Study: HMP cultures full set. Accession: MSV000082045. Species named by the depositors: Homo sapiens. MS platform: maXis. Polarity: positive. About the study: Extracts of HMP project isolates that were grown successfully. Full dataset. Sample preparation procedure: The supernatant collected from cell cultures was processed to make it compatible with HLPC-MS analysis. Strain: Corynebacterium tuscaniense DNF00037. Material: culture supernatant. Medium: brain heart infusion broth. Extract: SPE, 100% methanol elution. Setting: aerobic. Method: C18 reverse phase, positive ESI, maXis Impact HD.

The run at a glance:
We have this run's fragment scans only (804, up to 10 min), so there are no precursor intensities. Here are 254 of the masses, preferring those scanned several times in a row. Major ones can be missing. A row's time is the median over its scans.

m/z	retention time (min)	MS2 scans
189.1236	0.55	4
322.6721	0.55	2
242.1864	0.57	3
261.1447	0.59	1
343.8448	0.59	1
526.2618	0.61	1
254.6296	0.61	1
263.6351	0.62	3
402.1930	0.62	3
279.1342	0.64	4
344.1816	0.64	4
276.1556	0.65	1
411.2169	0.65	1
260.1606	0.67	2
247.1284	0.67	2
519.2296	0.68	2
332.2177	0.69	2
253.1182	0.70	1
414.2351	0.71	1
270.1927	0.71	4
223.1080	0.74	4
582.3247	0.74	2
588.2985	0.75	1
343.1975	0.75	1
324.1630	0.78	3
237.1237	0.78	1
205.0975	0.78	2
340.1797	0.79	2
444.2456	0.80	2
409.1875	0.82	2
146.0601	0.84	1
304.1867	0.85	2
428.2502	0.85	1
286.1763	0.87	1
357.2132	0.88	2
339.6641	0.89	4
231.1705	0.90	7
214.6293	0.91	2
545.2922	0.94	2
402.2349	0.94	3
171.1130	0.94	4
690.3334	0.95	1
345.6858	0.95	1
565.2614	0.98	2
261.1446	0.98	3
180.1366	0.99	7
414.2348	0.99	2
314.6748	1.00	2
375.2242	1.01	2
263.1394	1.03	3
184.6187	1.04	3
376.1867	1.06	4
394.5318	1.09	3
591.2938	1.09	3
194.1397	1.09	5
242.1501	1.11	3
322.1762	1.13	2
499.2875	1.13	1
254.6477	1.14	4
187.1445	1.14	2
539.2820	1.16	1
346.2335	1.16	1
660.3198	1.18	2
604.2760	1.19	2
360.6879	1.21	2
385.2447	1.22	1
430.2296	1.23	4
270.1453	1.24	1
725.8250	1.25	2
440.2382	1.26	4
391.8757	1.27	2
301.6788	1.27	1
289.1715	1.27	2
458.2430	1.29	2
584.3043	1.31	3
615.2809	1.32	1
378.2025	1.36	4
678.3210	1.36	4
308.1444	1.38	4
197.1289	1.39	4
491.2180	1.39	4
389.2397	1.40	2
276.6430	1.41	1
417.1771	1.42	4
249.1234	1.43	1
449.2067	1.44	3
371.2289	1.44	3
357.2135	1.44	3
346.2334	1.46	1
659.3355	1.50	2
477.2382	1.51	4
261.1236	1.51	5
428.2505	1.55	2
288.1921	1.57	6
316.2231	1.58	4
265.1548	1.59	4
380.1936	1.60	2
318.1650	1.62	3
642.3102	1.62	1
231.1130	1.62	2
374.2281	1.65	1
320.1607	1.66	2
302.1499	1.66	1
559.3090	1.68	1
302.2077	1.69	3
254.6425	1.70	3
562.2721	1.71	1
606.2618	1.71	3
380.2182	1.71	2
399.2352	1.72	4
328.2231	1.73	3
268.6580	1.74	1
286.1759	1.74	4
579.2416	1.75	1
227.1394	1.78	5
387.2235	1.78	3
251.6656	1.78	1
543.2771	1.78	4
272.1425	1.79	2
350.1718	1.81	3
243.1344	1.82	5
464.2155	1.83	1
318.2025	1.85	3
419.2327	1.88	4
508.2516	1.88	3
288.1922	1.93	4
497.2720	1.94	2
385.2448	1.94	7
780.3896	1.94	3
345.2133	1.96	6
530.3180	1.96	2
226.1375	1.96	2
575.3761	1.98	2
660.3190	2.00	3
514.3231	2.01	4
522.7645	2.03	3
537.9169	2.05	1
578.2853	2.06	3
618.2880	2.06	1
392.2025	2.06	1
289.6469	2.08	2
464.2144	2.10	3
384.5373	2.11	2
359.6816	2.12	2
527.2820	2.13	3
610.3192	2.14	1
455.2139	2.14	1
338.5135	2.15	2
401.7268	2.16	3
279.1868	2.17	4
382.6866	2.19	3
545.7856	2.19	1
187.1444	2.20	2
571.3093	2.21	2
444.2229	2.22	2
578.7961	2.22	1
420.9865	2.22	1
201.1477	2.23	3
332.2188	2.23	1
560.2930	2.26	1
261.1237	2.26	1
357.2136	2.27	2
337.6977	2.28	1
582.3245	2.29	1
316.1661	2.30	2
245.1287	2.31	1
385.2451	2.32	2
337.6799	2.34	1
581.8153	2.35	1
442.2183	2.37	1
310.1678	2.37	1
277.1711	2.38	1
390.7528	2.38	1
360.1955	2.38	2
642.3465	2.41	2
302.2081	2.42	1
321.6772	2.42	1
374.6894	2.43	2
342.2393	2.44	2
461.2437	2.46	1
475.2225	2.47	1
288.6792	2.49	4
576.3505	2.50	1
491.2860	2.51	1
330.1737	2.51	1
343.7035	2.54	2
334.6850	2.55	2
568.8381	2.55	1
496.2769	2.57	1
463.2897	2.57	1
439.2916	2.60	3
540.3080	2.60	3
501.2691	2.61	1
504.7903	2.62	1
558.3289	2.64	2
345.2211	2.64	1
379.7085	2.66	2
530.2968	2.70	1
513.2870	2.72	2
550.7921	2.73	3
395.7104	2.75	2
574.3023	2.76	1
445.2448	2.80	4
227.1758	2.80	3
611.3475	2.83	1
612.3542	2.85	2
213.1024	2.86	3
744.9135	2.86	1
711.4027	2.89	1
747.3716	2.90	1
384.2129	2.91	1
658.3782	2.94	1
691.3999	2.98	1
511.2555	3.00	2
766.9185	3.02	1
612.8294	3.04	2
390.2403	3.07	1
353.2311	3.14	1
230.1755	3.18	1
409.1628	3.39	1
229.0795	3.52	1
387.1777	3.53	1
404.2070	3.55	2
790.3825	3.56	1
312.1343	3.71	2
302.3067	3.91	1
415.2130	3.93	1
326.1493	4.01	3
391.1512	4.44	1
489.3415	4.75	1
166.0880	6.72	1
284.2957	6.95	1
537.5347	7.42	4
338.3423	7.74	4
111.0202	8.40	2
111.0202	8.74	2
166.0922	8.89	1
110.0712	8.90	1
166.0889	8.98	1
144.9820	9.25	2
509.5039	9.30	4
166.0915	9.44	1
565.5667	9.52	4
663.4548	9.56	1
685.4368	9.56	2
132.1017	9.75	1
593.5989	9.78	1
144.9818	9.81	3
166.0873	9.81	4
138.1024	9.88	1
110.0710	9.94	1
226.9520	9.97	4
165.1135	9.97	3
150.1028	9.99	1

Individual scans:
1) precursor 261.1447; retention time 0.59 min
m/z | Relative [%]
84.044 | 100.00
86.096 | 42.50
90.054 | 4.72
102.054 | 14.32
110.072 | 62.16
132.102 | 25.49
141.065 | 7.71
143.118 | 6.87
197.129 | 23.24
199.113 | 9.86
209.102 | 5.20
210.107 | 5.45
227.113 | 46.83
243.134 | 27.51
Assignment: [M+H]+ of C11H20N2O5; a weak lead is Glu-Leu, CC(C)CC(NC(=O)C(N)CCC(=O)O)C(=O)O or something close to it. Class: Carboxylic acids and derivatives.
Peaks:
84.044 C4H6NO+
86.096 C5H12N+
90.054 C3H8NO2+
102.054 C4H8NO2+
132.102 C6H14NO2+
141.065 C6H9N2O2+
143.118 C7H15N2O+
197.129 C10H17N2O2+
227.113 C11H17NO4+•
243.134 C11H19N2O4+
Ranked candidates for C11H20N2O5 [M+H]+:
Glu-Leu, CC(C)CC(NC(=O)C(N)CCC(=O)O)C(=O)O 0.27
other 0.73

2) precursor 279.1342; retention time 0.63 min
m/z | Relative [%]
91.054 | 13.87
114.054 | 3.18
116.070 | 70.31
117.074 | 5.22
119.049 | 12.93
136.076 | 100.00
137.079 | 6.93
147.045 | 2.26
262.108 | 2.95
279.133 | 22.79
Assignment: [M+H]+ of tyrosyl-proline (C14H18N2O4); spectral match. NC(Cc1ccc(O)cc1)C(=O)N1CCCC1C(=O)O.
Peaks:
91.054 C7H7+ benzyl/tropylium
114.054 C5H8NO2+
116.070 C5H10NO2+
119.049 C8H7O+
136.076 C8H10NO+ tyrosine immonium
262.108 C14H16NO4+
279.133 precursor

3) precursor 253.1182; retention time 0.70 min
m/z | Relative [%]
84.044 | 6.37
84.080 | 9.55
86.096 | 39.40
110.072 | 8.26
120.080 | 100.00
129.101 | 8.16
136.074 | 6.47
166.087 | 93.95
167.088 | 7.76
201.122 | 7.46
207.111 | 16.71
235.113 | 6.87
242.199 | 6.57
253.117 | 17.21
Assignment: [M+H]+ of C12H16N2O4; probably Ser-phe, NC(CO)C(=O)NC(Cc1ccccc1)C(=O)O or a near isomer. Class: Carboxylic acids and derivatives.
Peaks:
84.044 C4H6NO+
84.080 C5H10N+
86.096 C5H12N+
166.087 C9H12NO2+
207.111 C11H15N2O2+
253.117 precursor

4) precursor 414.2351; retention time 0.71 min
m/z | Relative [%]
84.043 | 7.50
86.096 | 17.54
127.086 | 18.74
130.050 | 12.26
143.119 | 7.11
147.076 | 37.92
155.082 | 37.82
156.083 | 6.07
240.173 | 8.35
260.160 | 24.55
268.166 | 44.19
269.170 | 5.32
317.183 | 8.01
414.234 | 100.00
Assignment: [M+H]+ of C18H31N5O6; a weak lead is CC(C)CC(NC(=O)CNC(=O)C1CCCN1)C(=O)NC(CCC(N)=O)C(=O)O or something close to it.
Peaks:
84.043 C4H6NO+
86.096 C5H12N+
127.086 C6H11N2O+
130.050 C5H8NO3+
147.076 C5H11N2O3+
155.082 C7H11N2O2+
260.160 C11H22N3O4+
268.166 C13H22N3O3+
414.234 precursor
Ranked candidates for C18H31N5O6 [M+H]+:
CC(C)CC(NC(=O)CNC(=O)C1CCCN1)C(=O)NC(CCC(N)=O)C(=O)O 0.23
CCC(C)C(NC(=O)CNC(=O)C1CCCN1)C(=O)NC(CCC(N)=O)C(=O)O (in silico) 0.04
other 0.73

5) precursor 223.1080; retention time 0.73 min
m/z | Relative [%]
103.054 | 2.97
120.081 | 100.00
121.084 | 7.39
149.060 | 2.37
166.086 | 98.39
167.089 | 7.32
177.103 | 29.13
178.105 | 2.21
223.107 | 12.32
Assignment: C11H14N2O3, seen as [M+H]+. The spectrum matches Glycyl-L-phenylalanine, NCC(=O)NC(Cc1ccccc1)C(=O)O (MSI level 2).
Peaks:
103.054 C8H7+
149.060 C9H9O2+
166.086 C9H12NO2+
223.107 precursor

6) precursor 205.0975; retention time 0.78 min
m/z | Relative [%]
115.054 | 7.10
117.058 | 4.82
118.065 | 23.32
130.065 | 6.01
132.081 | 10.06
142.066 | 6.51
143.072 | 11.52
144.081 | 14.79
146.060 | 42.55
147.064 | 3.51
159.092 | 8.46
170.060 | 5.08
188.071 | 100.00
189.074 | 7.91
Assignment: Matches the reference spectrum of Tryptophan. Formula C11H12N2O2, ion [M+H]+, structure C(=O)(O)C(N)Cc1c[nH]c2ccccc12. The spectrum does not separate it from O=C(O)CNCc1c[nH]c2ccccc12.
Peaks:
115.054 C9H7+
118.065 C8H8N+
130.065 C9H8N+
132.081 C9H10N+
142.066 C10H8N+
143.072 C10H9N+•
144.081 C10H10N+
146.060 C9H8NO+
159.092 C10H11N2+
170.060 C11H8NO+
188.071 C11H10NO2+

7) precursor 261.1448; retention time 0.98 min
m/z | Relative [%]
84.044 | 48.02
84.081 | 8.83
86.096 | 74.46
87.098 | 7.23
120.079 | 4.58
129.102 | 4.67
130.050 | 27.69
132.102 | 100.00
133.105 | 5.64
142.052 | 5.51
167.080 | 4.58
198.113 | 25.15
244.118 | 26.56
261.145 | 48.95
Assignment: Putatively gamma-Glutamylleucine (C11H20N2O5, [M+H]+): CC(C)CC(NC(=O)CCC(N)C(=O)O)C(=O)O Stereochemistry is not determined.
Peaks:
84.044 C4H6NO+
86.096 C5H12N+
130.050 C5H8NO3+
132.102 C6H14NO2+
198.113 C10H16NO3+
244.118 C11H18NO5+
261.145 precursor

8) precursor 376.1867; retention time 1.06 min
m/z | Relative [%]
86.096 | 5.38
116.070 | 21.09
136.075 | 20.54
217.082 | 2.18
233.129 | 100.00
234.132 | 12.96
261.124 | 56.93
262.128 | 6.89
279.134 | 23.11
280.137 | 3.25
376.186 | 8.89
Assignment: [M+H]+ of C19H25N3O5; probably Pro-Tyr-Pro, O=C(NC(Cc1ccc(O)cc1)C(=O)N1CCCC1C(=O)O)C1CCCN1 or a near isomer.
Peaks:
86.096 C5H12N+
116.070 C5H10NO2+
136.075 C8H10NO+
233.129 C13H17N2O2+
261.124 C14H17N2O3+
279.134 C14H19N2O4+
376.186 precursor

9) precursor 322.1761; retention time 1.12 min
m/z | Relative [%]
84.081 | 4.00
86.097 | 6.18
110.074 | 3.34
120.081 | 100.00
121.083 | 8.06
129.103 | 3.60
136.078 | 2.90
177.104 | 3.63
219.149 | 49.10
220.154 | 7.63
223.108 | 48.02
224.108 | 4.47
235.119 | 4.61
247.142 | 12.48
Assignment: [M+H]+ of C16H23N3O4; probably Val-Phe-Gly, CC(C)C(N)C(=O)NC(Cc1ccccc1)C(=O)NCC(=O)O or a near isomer. Class: Polypeptides.
Peaks:
84.081 C5H10N+
219.149 C13H19N2O+
223.108 C11H15N2O3+
224.108 C15H14NO+
247.142 C14H19N2O2+

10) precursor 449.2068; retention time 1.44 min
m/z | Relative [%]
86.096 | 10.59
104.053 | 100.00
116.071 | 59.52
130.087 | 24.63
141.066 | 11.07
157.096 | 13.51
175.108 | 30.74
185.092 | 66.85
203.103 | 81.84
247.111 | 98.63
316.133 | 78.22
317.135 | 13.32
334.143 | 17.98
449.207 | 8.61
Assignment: [M+H]+ of C18H32N4O7S; probably CSCCC(NC(=O)C(NC(=O)C(N)C(C)O)C(C)O)C(=O)N1CCCC1C(=O)O or a near isomer. Class: Carboxylic acids and derivatives.
Peaks:
86.096 C5H12N+
104.053 C4H10NS+
116.071 C5H10NO2+
130.087 C6H12NO2+
141.066 C6H9N2O2+
157.096 C7H13N2O2+
175.108 C7H15N2O3+
185.092 C8H13N2O3+
203.103 C8H15N2O4+
247.111 C10H19N2O3S+
316.133 C13H22N3O4S+
334.143 C13H24N3O5S+
449.207 precursor

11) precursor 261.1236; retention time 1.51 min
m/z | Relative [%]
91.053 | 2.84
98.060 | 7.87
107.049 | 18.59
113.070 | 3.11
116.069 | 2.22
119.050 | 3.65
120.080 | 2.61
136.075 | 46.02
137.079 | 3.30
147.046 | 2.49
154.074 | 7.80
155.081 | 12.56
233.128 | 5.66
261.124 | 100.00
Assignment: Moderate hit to cyclo(tyrosyl-prolyl), O=C1C(Cc2ccc(O)cc2)N=C(O)C2CCCN12; C14H16N2O3 as [M+H]+. The formula is firmer than the structure.
Peaks:
91.053 C7H7+
98.060 C5H8NO+
107.049 C7H7O+
113.070 C5H9N2O+
136.075 C8H10NO+
154.074 C7H10N2O2+•
155.081 C7H11N2O2+
233.128 C13H17N2O2+
261.124 precursor

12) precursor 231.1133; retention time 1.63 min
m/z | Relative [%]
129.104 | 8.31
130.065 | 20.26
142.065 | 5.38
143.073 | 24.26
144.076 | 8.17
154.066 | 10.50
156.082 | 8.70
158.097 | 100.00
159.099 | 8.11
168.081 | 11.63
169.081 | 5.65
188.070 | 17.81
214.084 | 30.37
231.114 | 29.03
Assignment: Level 3: C13H14N2O2 | [M+H]+ | Tetrahydroharman-3-carboxylic acid or isomer | CC1NC(C(=O)O)Cc2c1[nH]c1ccccc21.
Peaks:
130.065 C9H8N+
142.065 C10H8N+
143.073 C10H9N+•
154.066 C11H8N+
158.097 C11H12N+
168.081 C12H10N+
188.070 C11H10NO2+
214.084 C13H12NO2+
231.114 precursor

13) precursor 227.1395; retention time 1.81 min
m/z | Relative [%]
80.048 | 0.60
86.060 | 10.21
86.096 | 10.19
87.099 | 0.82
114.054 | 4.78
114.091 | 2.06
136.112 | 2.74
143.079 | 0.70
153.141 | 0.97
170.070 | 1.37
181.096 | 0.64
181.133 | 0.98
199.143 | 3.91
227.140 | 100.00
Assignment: Neutral formula C11H18N2O3 ([M+H]+); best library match cyclo(L-Leu-L-4-Hyp), SMILES C1(=O)NC(CC(C)C)C(=O)N2CC(O)CC12. Regioisomers cannot be ruled out by MS2.
Peaks:
86.060 C4H8NO+
86.096 C5H12N+
114.054 C5H8NO2+
114.091 C6H12NO+
136.112 C9H14N+
181.133 C10H17N2O+
199.143 C10H19N2O2+
227.140 precursor

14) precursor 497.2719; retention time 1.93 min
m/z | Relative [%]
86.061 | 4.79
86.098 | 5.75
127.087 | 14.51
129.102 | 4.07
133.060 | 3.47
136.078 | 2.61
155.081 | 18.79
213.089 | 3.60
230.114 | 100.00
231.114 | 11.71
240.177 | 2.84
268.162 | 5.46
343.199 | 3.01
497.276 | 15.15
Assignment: [M+H]+ of C22H36N6O7; a weak lead is CCC(C)C(NC(=O)C1CCCN1C(=O)CN)C(=O)N1CCCC1C(=O)NC(CC(N)=O)C(=O)O or something close to it.
Peaks:
127.087 C6H11N2O+
155.081 C7H11N2O2+
268.162 C8H22N5O5+

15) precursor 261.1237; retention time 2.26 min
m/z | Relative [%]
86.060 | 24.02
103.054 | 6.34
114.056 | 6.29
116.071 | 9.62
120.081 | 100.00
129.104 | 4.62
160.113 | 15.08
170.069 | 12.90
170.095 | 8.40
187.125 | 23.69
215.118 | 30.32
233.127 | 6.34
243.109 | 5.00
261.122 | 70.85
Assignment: [M+H]+ of C14H16N2O3; probably cyclo(-L-Phe-D-6-Hyp), O=C1C(Cc2ccccc2)N=C(O)C2(O)CCCN12 or a near isomer.
Peaks:
86.060 C4H8NO+
103.054 C8H7+
114.056 C5H8NO2+
116.071 C5H10NO2+
170.069 C7H10N2O3+•
170.095 C12H12N+
215.118 C13H15N2O+
233.127 C13H17N2O2+
261.122 precursor

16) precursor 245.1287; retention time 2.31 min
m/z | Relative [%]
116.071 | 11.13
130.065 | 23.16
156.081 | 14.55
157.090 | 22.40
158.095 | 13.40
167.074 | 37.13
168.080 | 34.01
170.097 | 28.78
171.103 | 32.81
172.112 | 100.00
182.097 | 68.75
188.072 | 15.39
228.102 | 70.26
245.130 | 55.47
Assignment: [M+H]+ of C14H16N2O2; a weak lead is CC1(C)NC(C(=O)O)Cc2c1[nH]c1ccccc21 or something close to it.
Peaks:
116.071 C5H10NO2+
130.065 C9H8N+
156.081 C11H10N+
158.095 C11H12N+
167.074 C12H9N+•
168.080 C12H10N+
170.097 C12H12N+
171.103 C12H13N+•
172.112 C12H14N+
182.097 C13H12N+
228.102 C14H14NO2+
245.130 precursor
Ranked candidates for C14H16N2O2 [M+H]+:
CC1(C)NC(C(=O)O)Cc2c1[nH]c1ccccc21 0.36
CCC1NC(C(=O)O)Cc2c1[nH]c1ccccc21 0.18
other 0.46

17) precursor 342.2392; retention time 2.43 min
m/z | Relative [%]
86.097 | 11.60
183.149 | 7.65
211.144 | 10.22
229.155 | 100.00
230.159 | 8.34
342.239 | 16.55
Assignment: diprotin A, C17H31N3O4, [M+H]+, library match (level 2). SMILES CCC(C)C(N)C(=O)N1CCCC1C(=O)NC(C(=O)O)C(C)CC Isomers are not excluded.
Peaks:
86.097 C5H12N+
183.149 C10H19N2O+
211.144 C11H19N2O2+
229.155 C11H21N2O3+
342.239 precursor

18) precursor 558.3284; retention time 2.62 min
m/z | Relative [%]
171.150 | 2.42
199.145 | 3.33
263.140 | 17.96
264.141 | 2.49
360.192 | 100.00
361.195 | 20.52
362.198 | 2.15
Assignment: [M+H]+ of C29H43N5O6; probably CC(C)C(N)C(=O)NC(C(=O)N1CCCC1C(=O)N1CCCC1C(=O)NC(Cc1ccccc1)C(=O)O)C(C)C or a near isomer. Class: Polypeptides.
Peaks:
263.140 C14H19N2O3+
360.192 C19H26N3O4+

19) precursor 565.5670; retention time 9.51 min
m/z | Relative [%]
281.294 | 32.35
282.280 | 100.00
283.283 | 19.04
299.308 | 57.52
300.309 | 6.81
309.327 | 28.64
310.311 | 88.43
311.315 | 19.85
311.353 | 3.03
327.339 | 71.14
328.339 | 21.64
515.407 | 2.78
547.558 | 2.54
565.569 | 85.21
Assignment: [M+H]+ of C36H72N2O2; probably N-[2-(hexadecanoylamino)ethyl]octadecanamide, CCCCCCCCCCCCCCCCCC(=O)NCCNC(=O)CCCCCCCCCCCCCCC or a near isomer. Class: Fatty Acyls. This scan alone may not settle the call.
Peaks:
281.294 C18H37N2+
282.280 C18H36NO+
309.327 C20H41N2+
310.311 C20H40NO+
565.569 precursor

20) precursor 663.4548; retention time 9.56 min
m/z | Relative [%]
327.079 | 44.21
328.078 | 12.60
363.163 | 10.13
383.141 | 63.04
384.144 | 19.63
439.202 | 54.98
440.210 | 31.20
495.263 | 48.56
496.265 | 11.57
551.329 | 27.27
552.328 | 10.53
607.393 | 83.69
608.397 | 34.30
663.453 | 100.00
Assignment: Formula C42H63O4P, ion [M+H]+. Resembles Tris(2,4-di-tert-butylphenyl)phosphate (CC(C)(C)c1ccc(OP(=O)(Oc2ccc(C(C)(C)C)cc2C(C)(C)C)Oc2ccc(C(C)(C)C)cc2C(C)(C)C)c(C(C)(C)C)c1) but not peak for peak; possibly an isomer.
Peaks:
383.141 C22H24O4P+
439.202 C26H32O4P+
440.210 C26H33O4P+•
495.263 C30H40O4P+
551.329 C34H48O4P+
607.393 C38H56O4P+
663.453 precursor

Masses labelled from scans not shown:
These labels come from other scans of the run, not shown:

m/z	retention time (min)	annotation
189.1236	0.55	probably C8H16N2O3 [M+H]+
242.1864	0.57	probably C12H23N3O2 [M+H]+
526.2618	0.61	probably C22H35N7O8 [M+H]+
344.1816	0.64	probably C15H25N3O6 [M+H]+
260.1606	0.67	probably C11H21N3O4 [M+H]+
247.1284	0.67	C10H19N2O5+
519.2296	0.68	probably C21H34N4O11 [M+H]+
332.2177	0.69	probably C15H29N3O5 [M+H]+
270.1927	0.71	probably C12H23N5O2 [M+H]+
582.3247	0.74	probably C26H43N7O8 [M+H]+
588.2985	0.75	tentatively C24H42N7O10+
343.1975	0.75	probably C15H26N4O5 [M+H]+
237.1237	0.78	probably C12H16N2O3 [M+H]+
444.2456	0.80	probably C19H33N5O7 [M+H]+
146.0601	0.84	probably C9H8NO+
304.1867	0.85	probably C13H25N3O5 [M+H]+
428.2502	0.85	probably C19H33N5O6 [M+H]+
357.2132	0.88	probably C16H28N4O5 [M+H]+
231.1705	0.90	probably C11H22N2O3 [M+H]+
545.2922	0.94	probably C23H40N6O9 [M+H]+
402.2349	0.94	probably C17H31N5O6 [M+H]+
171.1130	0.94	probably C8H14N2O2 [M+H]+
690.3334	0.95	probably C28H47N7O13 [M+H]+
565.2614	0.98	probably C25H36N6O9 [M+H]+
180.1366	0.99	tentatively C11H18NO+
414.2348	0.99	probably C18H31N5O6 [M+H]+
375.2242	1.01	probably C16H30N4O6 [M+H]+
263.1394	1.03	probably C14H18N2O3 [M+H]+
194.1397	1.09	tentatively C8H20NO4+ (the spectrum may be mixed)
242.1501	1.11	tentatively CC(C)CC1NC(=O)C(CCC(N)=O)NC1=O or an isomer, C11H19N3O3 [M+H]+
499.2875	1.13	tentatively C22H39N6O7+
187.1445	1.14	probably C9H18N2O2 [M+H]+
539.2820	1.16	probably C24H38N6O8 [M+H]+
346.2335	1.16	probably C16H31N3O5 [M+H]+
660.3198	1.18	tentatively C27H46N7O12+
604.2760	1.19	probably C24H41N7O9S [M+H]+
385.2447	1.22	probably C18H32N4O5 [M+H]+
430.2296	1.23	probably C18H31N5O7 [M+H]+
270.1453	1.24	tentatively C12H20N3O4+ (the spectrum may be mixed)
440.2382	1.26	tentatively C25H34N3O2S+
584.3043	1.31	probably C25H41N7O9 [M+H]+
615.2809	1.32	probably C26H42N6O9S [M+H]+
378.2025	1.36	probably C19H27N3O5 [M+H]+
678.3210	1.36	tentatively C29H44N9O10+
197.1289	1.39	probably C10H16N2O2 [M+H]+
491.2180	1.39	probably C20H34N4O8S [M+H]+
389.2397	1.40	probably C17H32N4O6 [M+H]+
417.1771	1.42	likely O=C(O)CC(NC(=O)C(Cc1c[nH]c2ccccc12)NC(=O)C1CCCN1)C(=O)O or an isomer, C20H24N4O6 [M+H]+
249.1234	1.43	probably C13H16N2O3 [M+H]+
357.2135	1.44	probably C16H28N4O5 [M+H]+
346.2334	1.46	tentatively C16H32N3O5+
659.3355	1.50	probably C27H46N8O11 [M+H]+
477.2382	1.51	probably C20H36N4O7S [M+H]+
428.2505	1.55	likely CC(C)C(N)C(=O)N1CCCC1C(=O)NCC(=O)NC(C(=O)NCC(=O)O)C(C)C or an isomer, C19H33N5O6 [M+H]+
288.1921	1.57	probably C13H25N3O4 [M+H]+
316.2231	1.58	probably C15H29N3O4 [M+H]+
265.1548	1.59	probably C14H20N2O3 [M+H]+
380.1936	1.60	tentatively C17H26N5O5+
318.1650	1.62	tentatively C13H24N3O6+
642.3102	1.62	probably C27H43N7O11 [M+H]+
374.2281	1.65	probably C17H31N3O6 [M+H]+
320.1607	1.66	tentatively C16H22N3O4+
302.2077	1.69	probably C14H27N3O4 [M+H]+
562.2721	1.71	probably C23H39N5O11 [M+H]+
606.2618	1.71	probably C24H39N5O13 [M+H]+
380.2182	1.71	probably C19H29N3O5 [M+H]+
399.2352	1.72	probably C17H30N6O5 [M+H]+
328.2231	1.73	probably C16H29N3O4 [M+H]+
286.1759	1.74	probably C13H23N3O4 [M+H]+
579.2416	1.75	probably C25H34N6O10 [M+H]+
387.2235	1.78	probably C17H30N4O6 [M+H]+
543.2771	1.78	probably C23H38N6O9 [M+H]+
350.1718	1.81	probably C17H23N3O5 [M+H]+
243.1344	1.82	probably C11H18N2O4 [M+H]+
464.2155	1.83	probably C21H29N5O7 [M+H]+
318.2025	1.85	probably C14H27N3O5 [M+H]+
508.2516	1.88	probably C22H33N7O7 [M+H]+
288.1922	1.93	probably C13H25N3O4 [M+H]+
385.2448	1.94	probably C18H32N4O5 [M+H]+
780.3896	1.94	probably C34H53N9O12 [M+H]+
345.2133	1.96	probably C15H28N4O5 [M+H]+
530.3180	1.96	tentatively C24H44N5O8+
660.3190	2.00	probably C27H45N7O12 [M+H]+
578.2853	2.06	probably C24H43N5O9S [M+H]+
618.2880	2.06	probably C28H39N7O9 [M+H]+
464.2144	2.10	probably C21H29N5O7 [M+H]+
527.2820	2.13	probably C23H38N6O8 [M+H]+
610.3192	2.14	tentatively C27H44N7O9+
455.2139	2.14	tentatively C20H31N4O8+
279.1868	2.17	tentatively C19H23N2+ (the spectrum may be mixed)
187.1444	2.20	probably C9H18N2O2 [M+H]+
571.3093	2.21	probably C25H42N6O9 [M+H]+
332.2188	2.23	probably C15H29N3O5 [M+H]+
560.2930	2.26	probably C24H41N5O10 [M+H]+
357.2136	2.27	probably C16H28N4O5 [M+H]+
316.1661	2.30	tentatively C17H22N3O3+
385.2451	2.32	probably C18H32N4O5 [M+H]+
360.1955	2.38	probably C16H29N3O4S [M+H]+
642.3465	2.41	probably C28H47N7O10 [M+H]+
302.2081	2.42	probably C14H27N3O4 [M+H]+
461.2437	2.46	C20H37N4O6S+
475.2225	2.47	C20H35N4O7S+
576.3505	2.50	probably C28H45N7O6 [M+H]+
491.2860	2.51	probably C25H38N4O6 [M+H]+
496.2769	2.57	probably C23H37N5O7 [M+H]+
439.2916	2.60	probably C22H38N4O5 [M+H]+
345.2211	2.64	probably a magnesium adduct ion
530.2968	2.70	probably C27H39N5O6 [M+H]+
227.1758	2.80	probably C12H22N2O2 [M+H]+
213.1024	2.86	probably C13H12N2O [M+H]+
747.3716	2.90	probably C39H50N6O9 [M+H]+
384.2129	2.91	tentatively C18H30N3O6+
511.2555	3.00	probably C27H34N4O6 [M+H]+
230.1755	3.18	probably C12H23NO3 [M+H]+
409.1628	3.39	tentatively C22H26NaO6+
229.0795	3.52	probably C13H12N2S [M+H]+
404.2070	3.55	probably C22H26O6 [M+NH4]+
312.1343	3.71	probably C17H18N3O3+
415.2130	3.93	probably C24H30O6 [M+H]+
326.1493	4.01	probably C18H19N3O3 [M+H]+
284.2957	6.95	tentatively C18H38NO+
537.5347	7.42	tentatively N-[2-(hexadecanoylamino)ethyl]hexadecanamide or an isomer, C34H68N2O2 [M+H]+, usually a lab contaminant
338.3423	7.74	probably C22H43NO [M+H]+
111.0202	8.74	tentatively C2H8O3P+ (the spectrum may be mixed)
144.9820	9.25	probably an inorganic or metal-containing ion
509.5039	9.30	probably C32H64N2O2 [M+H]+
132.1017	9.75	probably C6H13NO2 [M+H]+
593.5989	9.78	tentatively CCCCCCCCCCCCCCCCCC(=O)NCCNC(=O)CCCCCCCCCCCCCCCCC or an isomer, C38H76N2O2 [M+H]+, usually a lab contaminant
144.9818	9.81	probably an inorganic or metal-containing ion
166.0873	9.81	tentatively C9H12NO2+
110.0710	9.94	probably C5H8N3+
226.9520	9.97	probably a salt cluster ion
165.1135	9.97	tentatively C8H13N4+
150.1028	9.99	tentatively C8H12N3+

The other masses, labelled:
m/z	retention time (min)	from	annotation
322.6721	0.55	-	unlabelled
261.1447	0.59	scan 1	tentatively Glu-Leu or an isomer, C11H20N2O5 [M+H]+
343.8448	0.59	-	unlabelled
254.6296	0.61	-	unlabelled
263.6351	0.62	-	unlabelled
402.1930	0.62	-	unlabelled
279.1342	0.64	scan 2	putatively tyrosyl-proline, C14H18N2O4 [M+H]+
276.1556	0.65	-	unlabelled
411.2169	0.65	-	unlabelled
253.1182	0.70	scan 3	likely Ser-phe or an isomer, C12H16N2O4 [M+H]+
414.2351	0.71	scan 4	tentatively CC(C)CC(NC(=O)CNC(=O)C1CCCN1)C(=O)NC(CCC(N)=O)C(=O)O or an isomer, C18H31N5O6 [M+H]+
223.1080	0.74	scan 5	putatively Glycyl-L-phenylalanine, C11H14N2O3 [M+H]+
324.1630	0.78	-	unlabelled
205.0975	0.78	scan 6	putatively Tryptophan or an isomer, C11H12N2O2 [M+H]+
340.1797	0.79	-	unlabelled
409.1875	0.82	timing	probably [2M+H]+ of the molecule that gives 205.0975 (putatively Tryptophan or an isomer)
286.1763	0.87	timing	probably [M+H-H2O]+ of the molecule that gives 304.1867 (C13H25N3O5)
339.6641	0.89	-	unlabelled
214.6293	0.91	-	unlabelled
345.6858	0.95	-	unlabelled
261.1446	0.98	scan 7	putatively gamma-Glutamylleucine or an isomer, C11H20N2O5 [M+H]+
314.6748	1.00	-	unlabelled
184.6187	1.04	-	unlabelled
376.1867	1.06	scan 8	likely Pro-Tyr-Pro or an isomer, C19H25N3O5 [M+H]+
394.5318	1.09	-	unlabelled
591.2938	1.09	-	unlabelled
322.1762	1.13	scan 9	likely Val-Phe-Gly or an isomer, C16H23N3O4 [M+H]+
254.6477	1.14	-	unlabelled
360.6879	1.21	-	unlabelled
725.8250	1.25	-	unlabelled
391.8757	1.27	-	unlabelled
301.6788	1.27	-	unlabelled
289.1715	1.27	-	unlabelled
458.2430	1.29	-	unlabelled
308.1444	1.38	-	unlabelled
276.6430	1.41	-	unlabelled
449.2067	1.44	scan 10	likely CSCCC(NC(=O)C(NC(=O)C(N)C(C)O)C(C)O)C(=O)N1CCCC1C(=O)O or an isomer, C18H32N4O7S [M+H]+
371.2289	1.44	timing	probably [M+H-H2O]+ of the molecule that gives 389.2397 (C17H32N4O6)
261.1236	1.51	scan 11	tentatively cyclo(tyrosyl-prolyl) or an isomer, C14H16N2O3 [M+H]+
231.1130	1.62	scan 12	tentatively Tetrahydroharman-3-carboxylic acid or an isomer, C13H14N2O2 [M+H]+
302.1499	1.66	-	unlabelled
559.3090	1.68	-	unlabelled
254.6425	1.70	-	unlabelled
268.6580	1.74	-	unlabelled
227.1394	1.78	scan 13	putatively cyclo(L-Leu-L-4-Hyp) or an isomer, C11H18N2O3 [M+H]+
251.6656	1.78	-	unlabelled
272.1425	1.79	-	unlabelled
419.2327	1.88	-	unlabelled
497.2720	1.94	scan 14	tentatively CCC(C)C(NC(=O)C1CCCN1C(=O)CN)C(=O)N1CCCC1C(=O)NC(CC(N)=O)C(=O)O or an isomer, C22H36N6O7 [M+H]+
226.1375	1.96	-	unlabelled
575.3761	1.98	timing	probably [2M+H]+ of the molecule that gives 288.1922 (C13H25N3O4)
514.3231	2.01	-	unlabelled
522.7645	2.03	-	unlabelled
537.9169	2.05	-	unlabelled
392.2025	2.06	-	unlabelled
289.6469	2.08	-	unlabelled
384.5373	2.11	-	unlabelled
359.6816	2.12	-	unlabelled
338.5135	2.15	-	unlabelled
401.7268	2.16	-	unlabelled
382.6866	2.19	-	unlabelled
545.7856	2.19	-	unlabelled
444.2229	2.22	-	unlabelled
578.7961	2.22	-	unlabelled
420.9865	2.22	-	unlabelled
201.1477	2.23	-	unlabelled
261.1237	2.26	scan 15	likely cyclo(-L-Phe-D-6-Hyp) or an isomer, C14H16N2O3 [M+H]+
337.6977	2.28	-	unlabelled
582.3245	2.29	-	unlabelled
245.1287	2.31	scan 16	tentatively CC1(C)NC(C(=O)O)Cc2c1[nH]c1ccccc21 or an isomer, C14H16N2O2 [M+H]+
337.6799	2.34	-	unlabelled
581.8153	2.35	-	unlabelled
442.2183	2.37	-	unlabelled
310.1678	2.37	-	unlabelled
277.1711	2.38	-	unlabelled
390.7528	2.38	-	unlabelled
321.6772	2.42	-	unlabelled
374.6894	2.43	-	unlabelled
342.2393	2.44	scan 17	putatively diprotin A or an isomer, C17H31N3O4 [M+H]+
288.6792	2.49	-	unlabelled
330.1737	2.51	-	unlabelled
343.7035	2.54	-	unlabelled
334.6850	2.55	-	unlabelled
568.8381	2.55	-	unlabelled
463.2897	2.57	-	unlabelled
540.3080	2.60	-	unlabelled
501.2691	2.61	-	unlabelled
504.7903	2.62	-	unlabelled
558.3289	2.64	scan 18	likely CC(C)C(N)C(=O)NC(C(=O)N1CCCC1C(=O)N1CCCC1C(=O)NC(Cc1ccccc1)C(=O)O)C(C)C or an isomer, C29H43N5O6 [M+H]+
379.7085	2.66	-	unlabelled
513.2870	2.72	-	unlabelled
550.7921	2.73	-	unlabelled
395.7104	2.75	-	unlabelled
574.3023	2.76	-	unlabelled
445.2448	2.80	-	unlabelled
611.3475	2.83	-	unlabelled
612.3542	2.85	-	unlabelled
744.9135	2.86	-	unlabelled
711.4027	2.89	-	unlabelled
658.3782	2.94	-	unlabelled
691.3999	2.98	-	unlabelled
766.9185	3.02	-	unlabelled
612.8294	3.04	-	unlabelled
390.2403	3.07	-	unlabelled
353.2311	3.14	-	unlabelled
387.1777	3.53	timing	probably [M+H]+ of the molecule that gives 404.2070 (C22H26O6)
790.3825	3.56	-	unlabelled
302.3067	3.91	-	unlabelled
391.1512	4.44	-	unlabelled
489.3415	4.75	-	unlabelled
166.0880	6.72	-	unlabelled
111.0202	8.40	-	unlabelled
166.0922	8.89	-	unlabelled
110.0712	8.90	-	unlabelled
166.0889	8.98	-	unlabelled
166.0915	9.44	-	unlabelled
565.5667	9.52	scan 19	likely N-[2-(hexadecanoylamino)ethyl]octadecanamide or an isomer, C36H72N2O2 [M+H]+, usually a lab contaminant
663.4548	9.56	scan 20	tentatively Tris(2,4-di-tert-butylphenyl)phosphate or an isomer, C42H63O4P [M+H]+, usually a lab contaminant
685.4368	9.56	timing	probably [M+Na]+ of the molecule that gives 663.4548 (tentatively Tris(2,4-di-tert-butylphenyl)phosphate or an isomer), usually a lab contaminant
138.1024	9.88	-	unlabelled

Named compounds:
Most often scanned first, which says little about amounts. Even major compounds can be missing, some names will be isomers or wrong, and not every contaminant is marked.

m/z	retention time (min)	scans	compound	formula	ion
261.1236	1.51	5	tentatively cyclo(tyrosyl-prolyl) or an isomer	C14H16N2O3	[M+H]+
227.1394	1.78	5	putatively cyclo(L-Leu-L-4-Hyp) or an isomer	C11H18N2O3	[M+H]+
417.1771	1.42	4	likely O=C(O)CC(NC(=O)C(Cc1c[nH]c2ccccc12)NC(=O)C1CCCN1)C(=O)O or an isomer	C20H24N4O6	[M+H]+
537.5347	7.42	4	tentatively N-[2-(hexadecanoylamino)ethyl]hexadecanamide or an isomer, usually a lab contaminant	C34H68N2O2	[M+H]+
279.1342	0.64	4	putatively tyrosyl-proline	C14H18N2O4	[M+H]+
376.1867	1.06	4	likely Pro-Tyr-Pro or an isomer	C19H25N3O5	[M+H]+
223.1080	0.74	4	putatively Glycyl-L-phenylalanine	C11H14N2O3	[M+H]+
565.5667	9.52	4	likely N-[2-(hexadecanoylamino)ethyl]octadecanamide or an isomer, usually a lab contaminant	C36H72N2O2	[M+H]+
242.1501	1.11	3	tentatively CC(C)CC1NC(=O)C(CCC(N)=O)NC1=O or an isomer	C11H19N3O3	[M+H]+
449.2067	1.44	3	likely CSCCC(NC(=O)C(NC(=O)C(N)C(C)O)C(C)O)C(=O)N1CCCC1C(=O)O or an isomer	C18H32N4O7S	[M+H]+
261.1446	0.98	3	putatively gamma-Glutamylleucine or an isomer	C11H20N2O5	[M+H]+
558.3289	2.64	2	likely CC(C)C(N)C(=O)NC(C(=O)N1CCCC1C(=O)N1CCCC1C(=O)NC(Cc1ccccc1)C(=O)O)C(C)C or an isomer	C29H43N5O6	[M+H]+
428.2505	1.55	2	likely CC(C)C(N)C(=O)N1CCCC1C(=O)NCC(=O)NC(C(=O)NCC(=O)O)C(C)C or an isomer	C19H33N5O6	[M+H]+
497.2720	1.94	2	tentatively CCC(C)C(NC(=O)C1CCCN1C(=O)CN)C(=O)N1CCCC1C(=O)NC(CC(N)=O)C(=O)O or an isomer	C22H36N6O7	[M+H]+
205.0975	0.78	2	putatively Tryptophan or an isomer	C11H12N2O2	[M+H]+
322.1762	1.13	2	likely Val-Phe-Gly or an isomer	C16H23N3O4	[M+H]+
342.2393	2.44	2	putatively diprotin A or an isomer	C17H31N3O4	[M+H]+
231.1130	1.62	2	tentatively Tetrahydroharman-3-carboxylic acid or an isomer	C13H14N2O2	[M+H]+
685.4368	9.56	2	tentatively Tris(2,4-di-tert-butylphenyl)phosphate or an isomer, usually a lab contaminant	C42H63O4P	probably [M+Na]+
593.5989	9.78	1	tentatively CCCCCCCCCCCCCCCCCC(=O)NCCNC(=O)CCCCCCCCCCCCCCCCC or an isomer, usually a lab contaminant	C38H76N2O2	[M+H]+
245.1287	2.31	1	tentatively CC1(C)NC(C(=O)O)Cc2c1[nH]c1ccccc21 or an isomer	C14H16N2O2	[M+H]+
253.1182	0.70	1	likely Ser-phe or an isomer	C12H16N2O4	[M+H]+
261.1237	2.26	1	likely cyclo(-L-Phe-D-6-Hyp) or an isomer	C14H16N2O3	[M+H]+
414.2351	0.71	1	tentatively CC(C)CC(NC(=O)CNC(=O)C1CCCN1)C(=O)NC(CCC(N)=O)C(=O)O or an isomer	C18H31N5O6	[M+H]+
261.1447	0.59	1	tentatively Glu-Leu or an isomer	C11H20N2O5	[M+H]+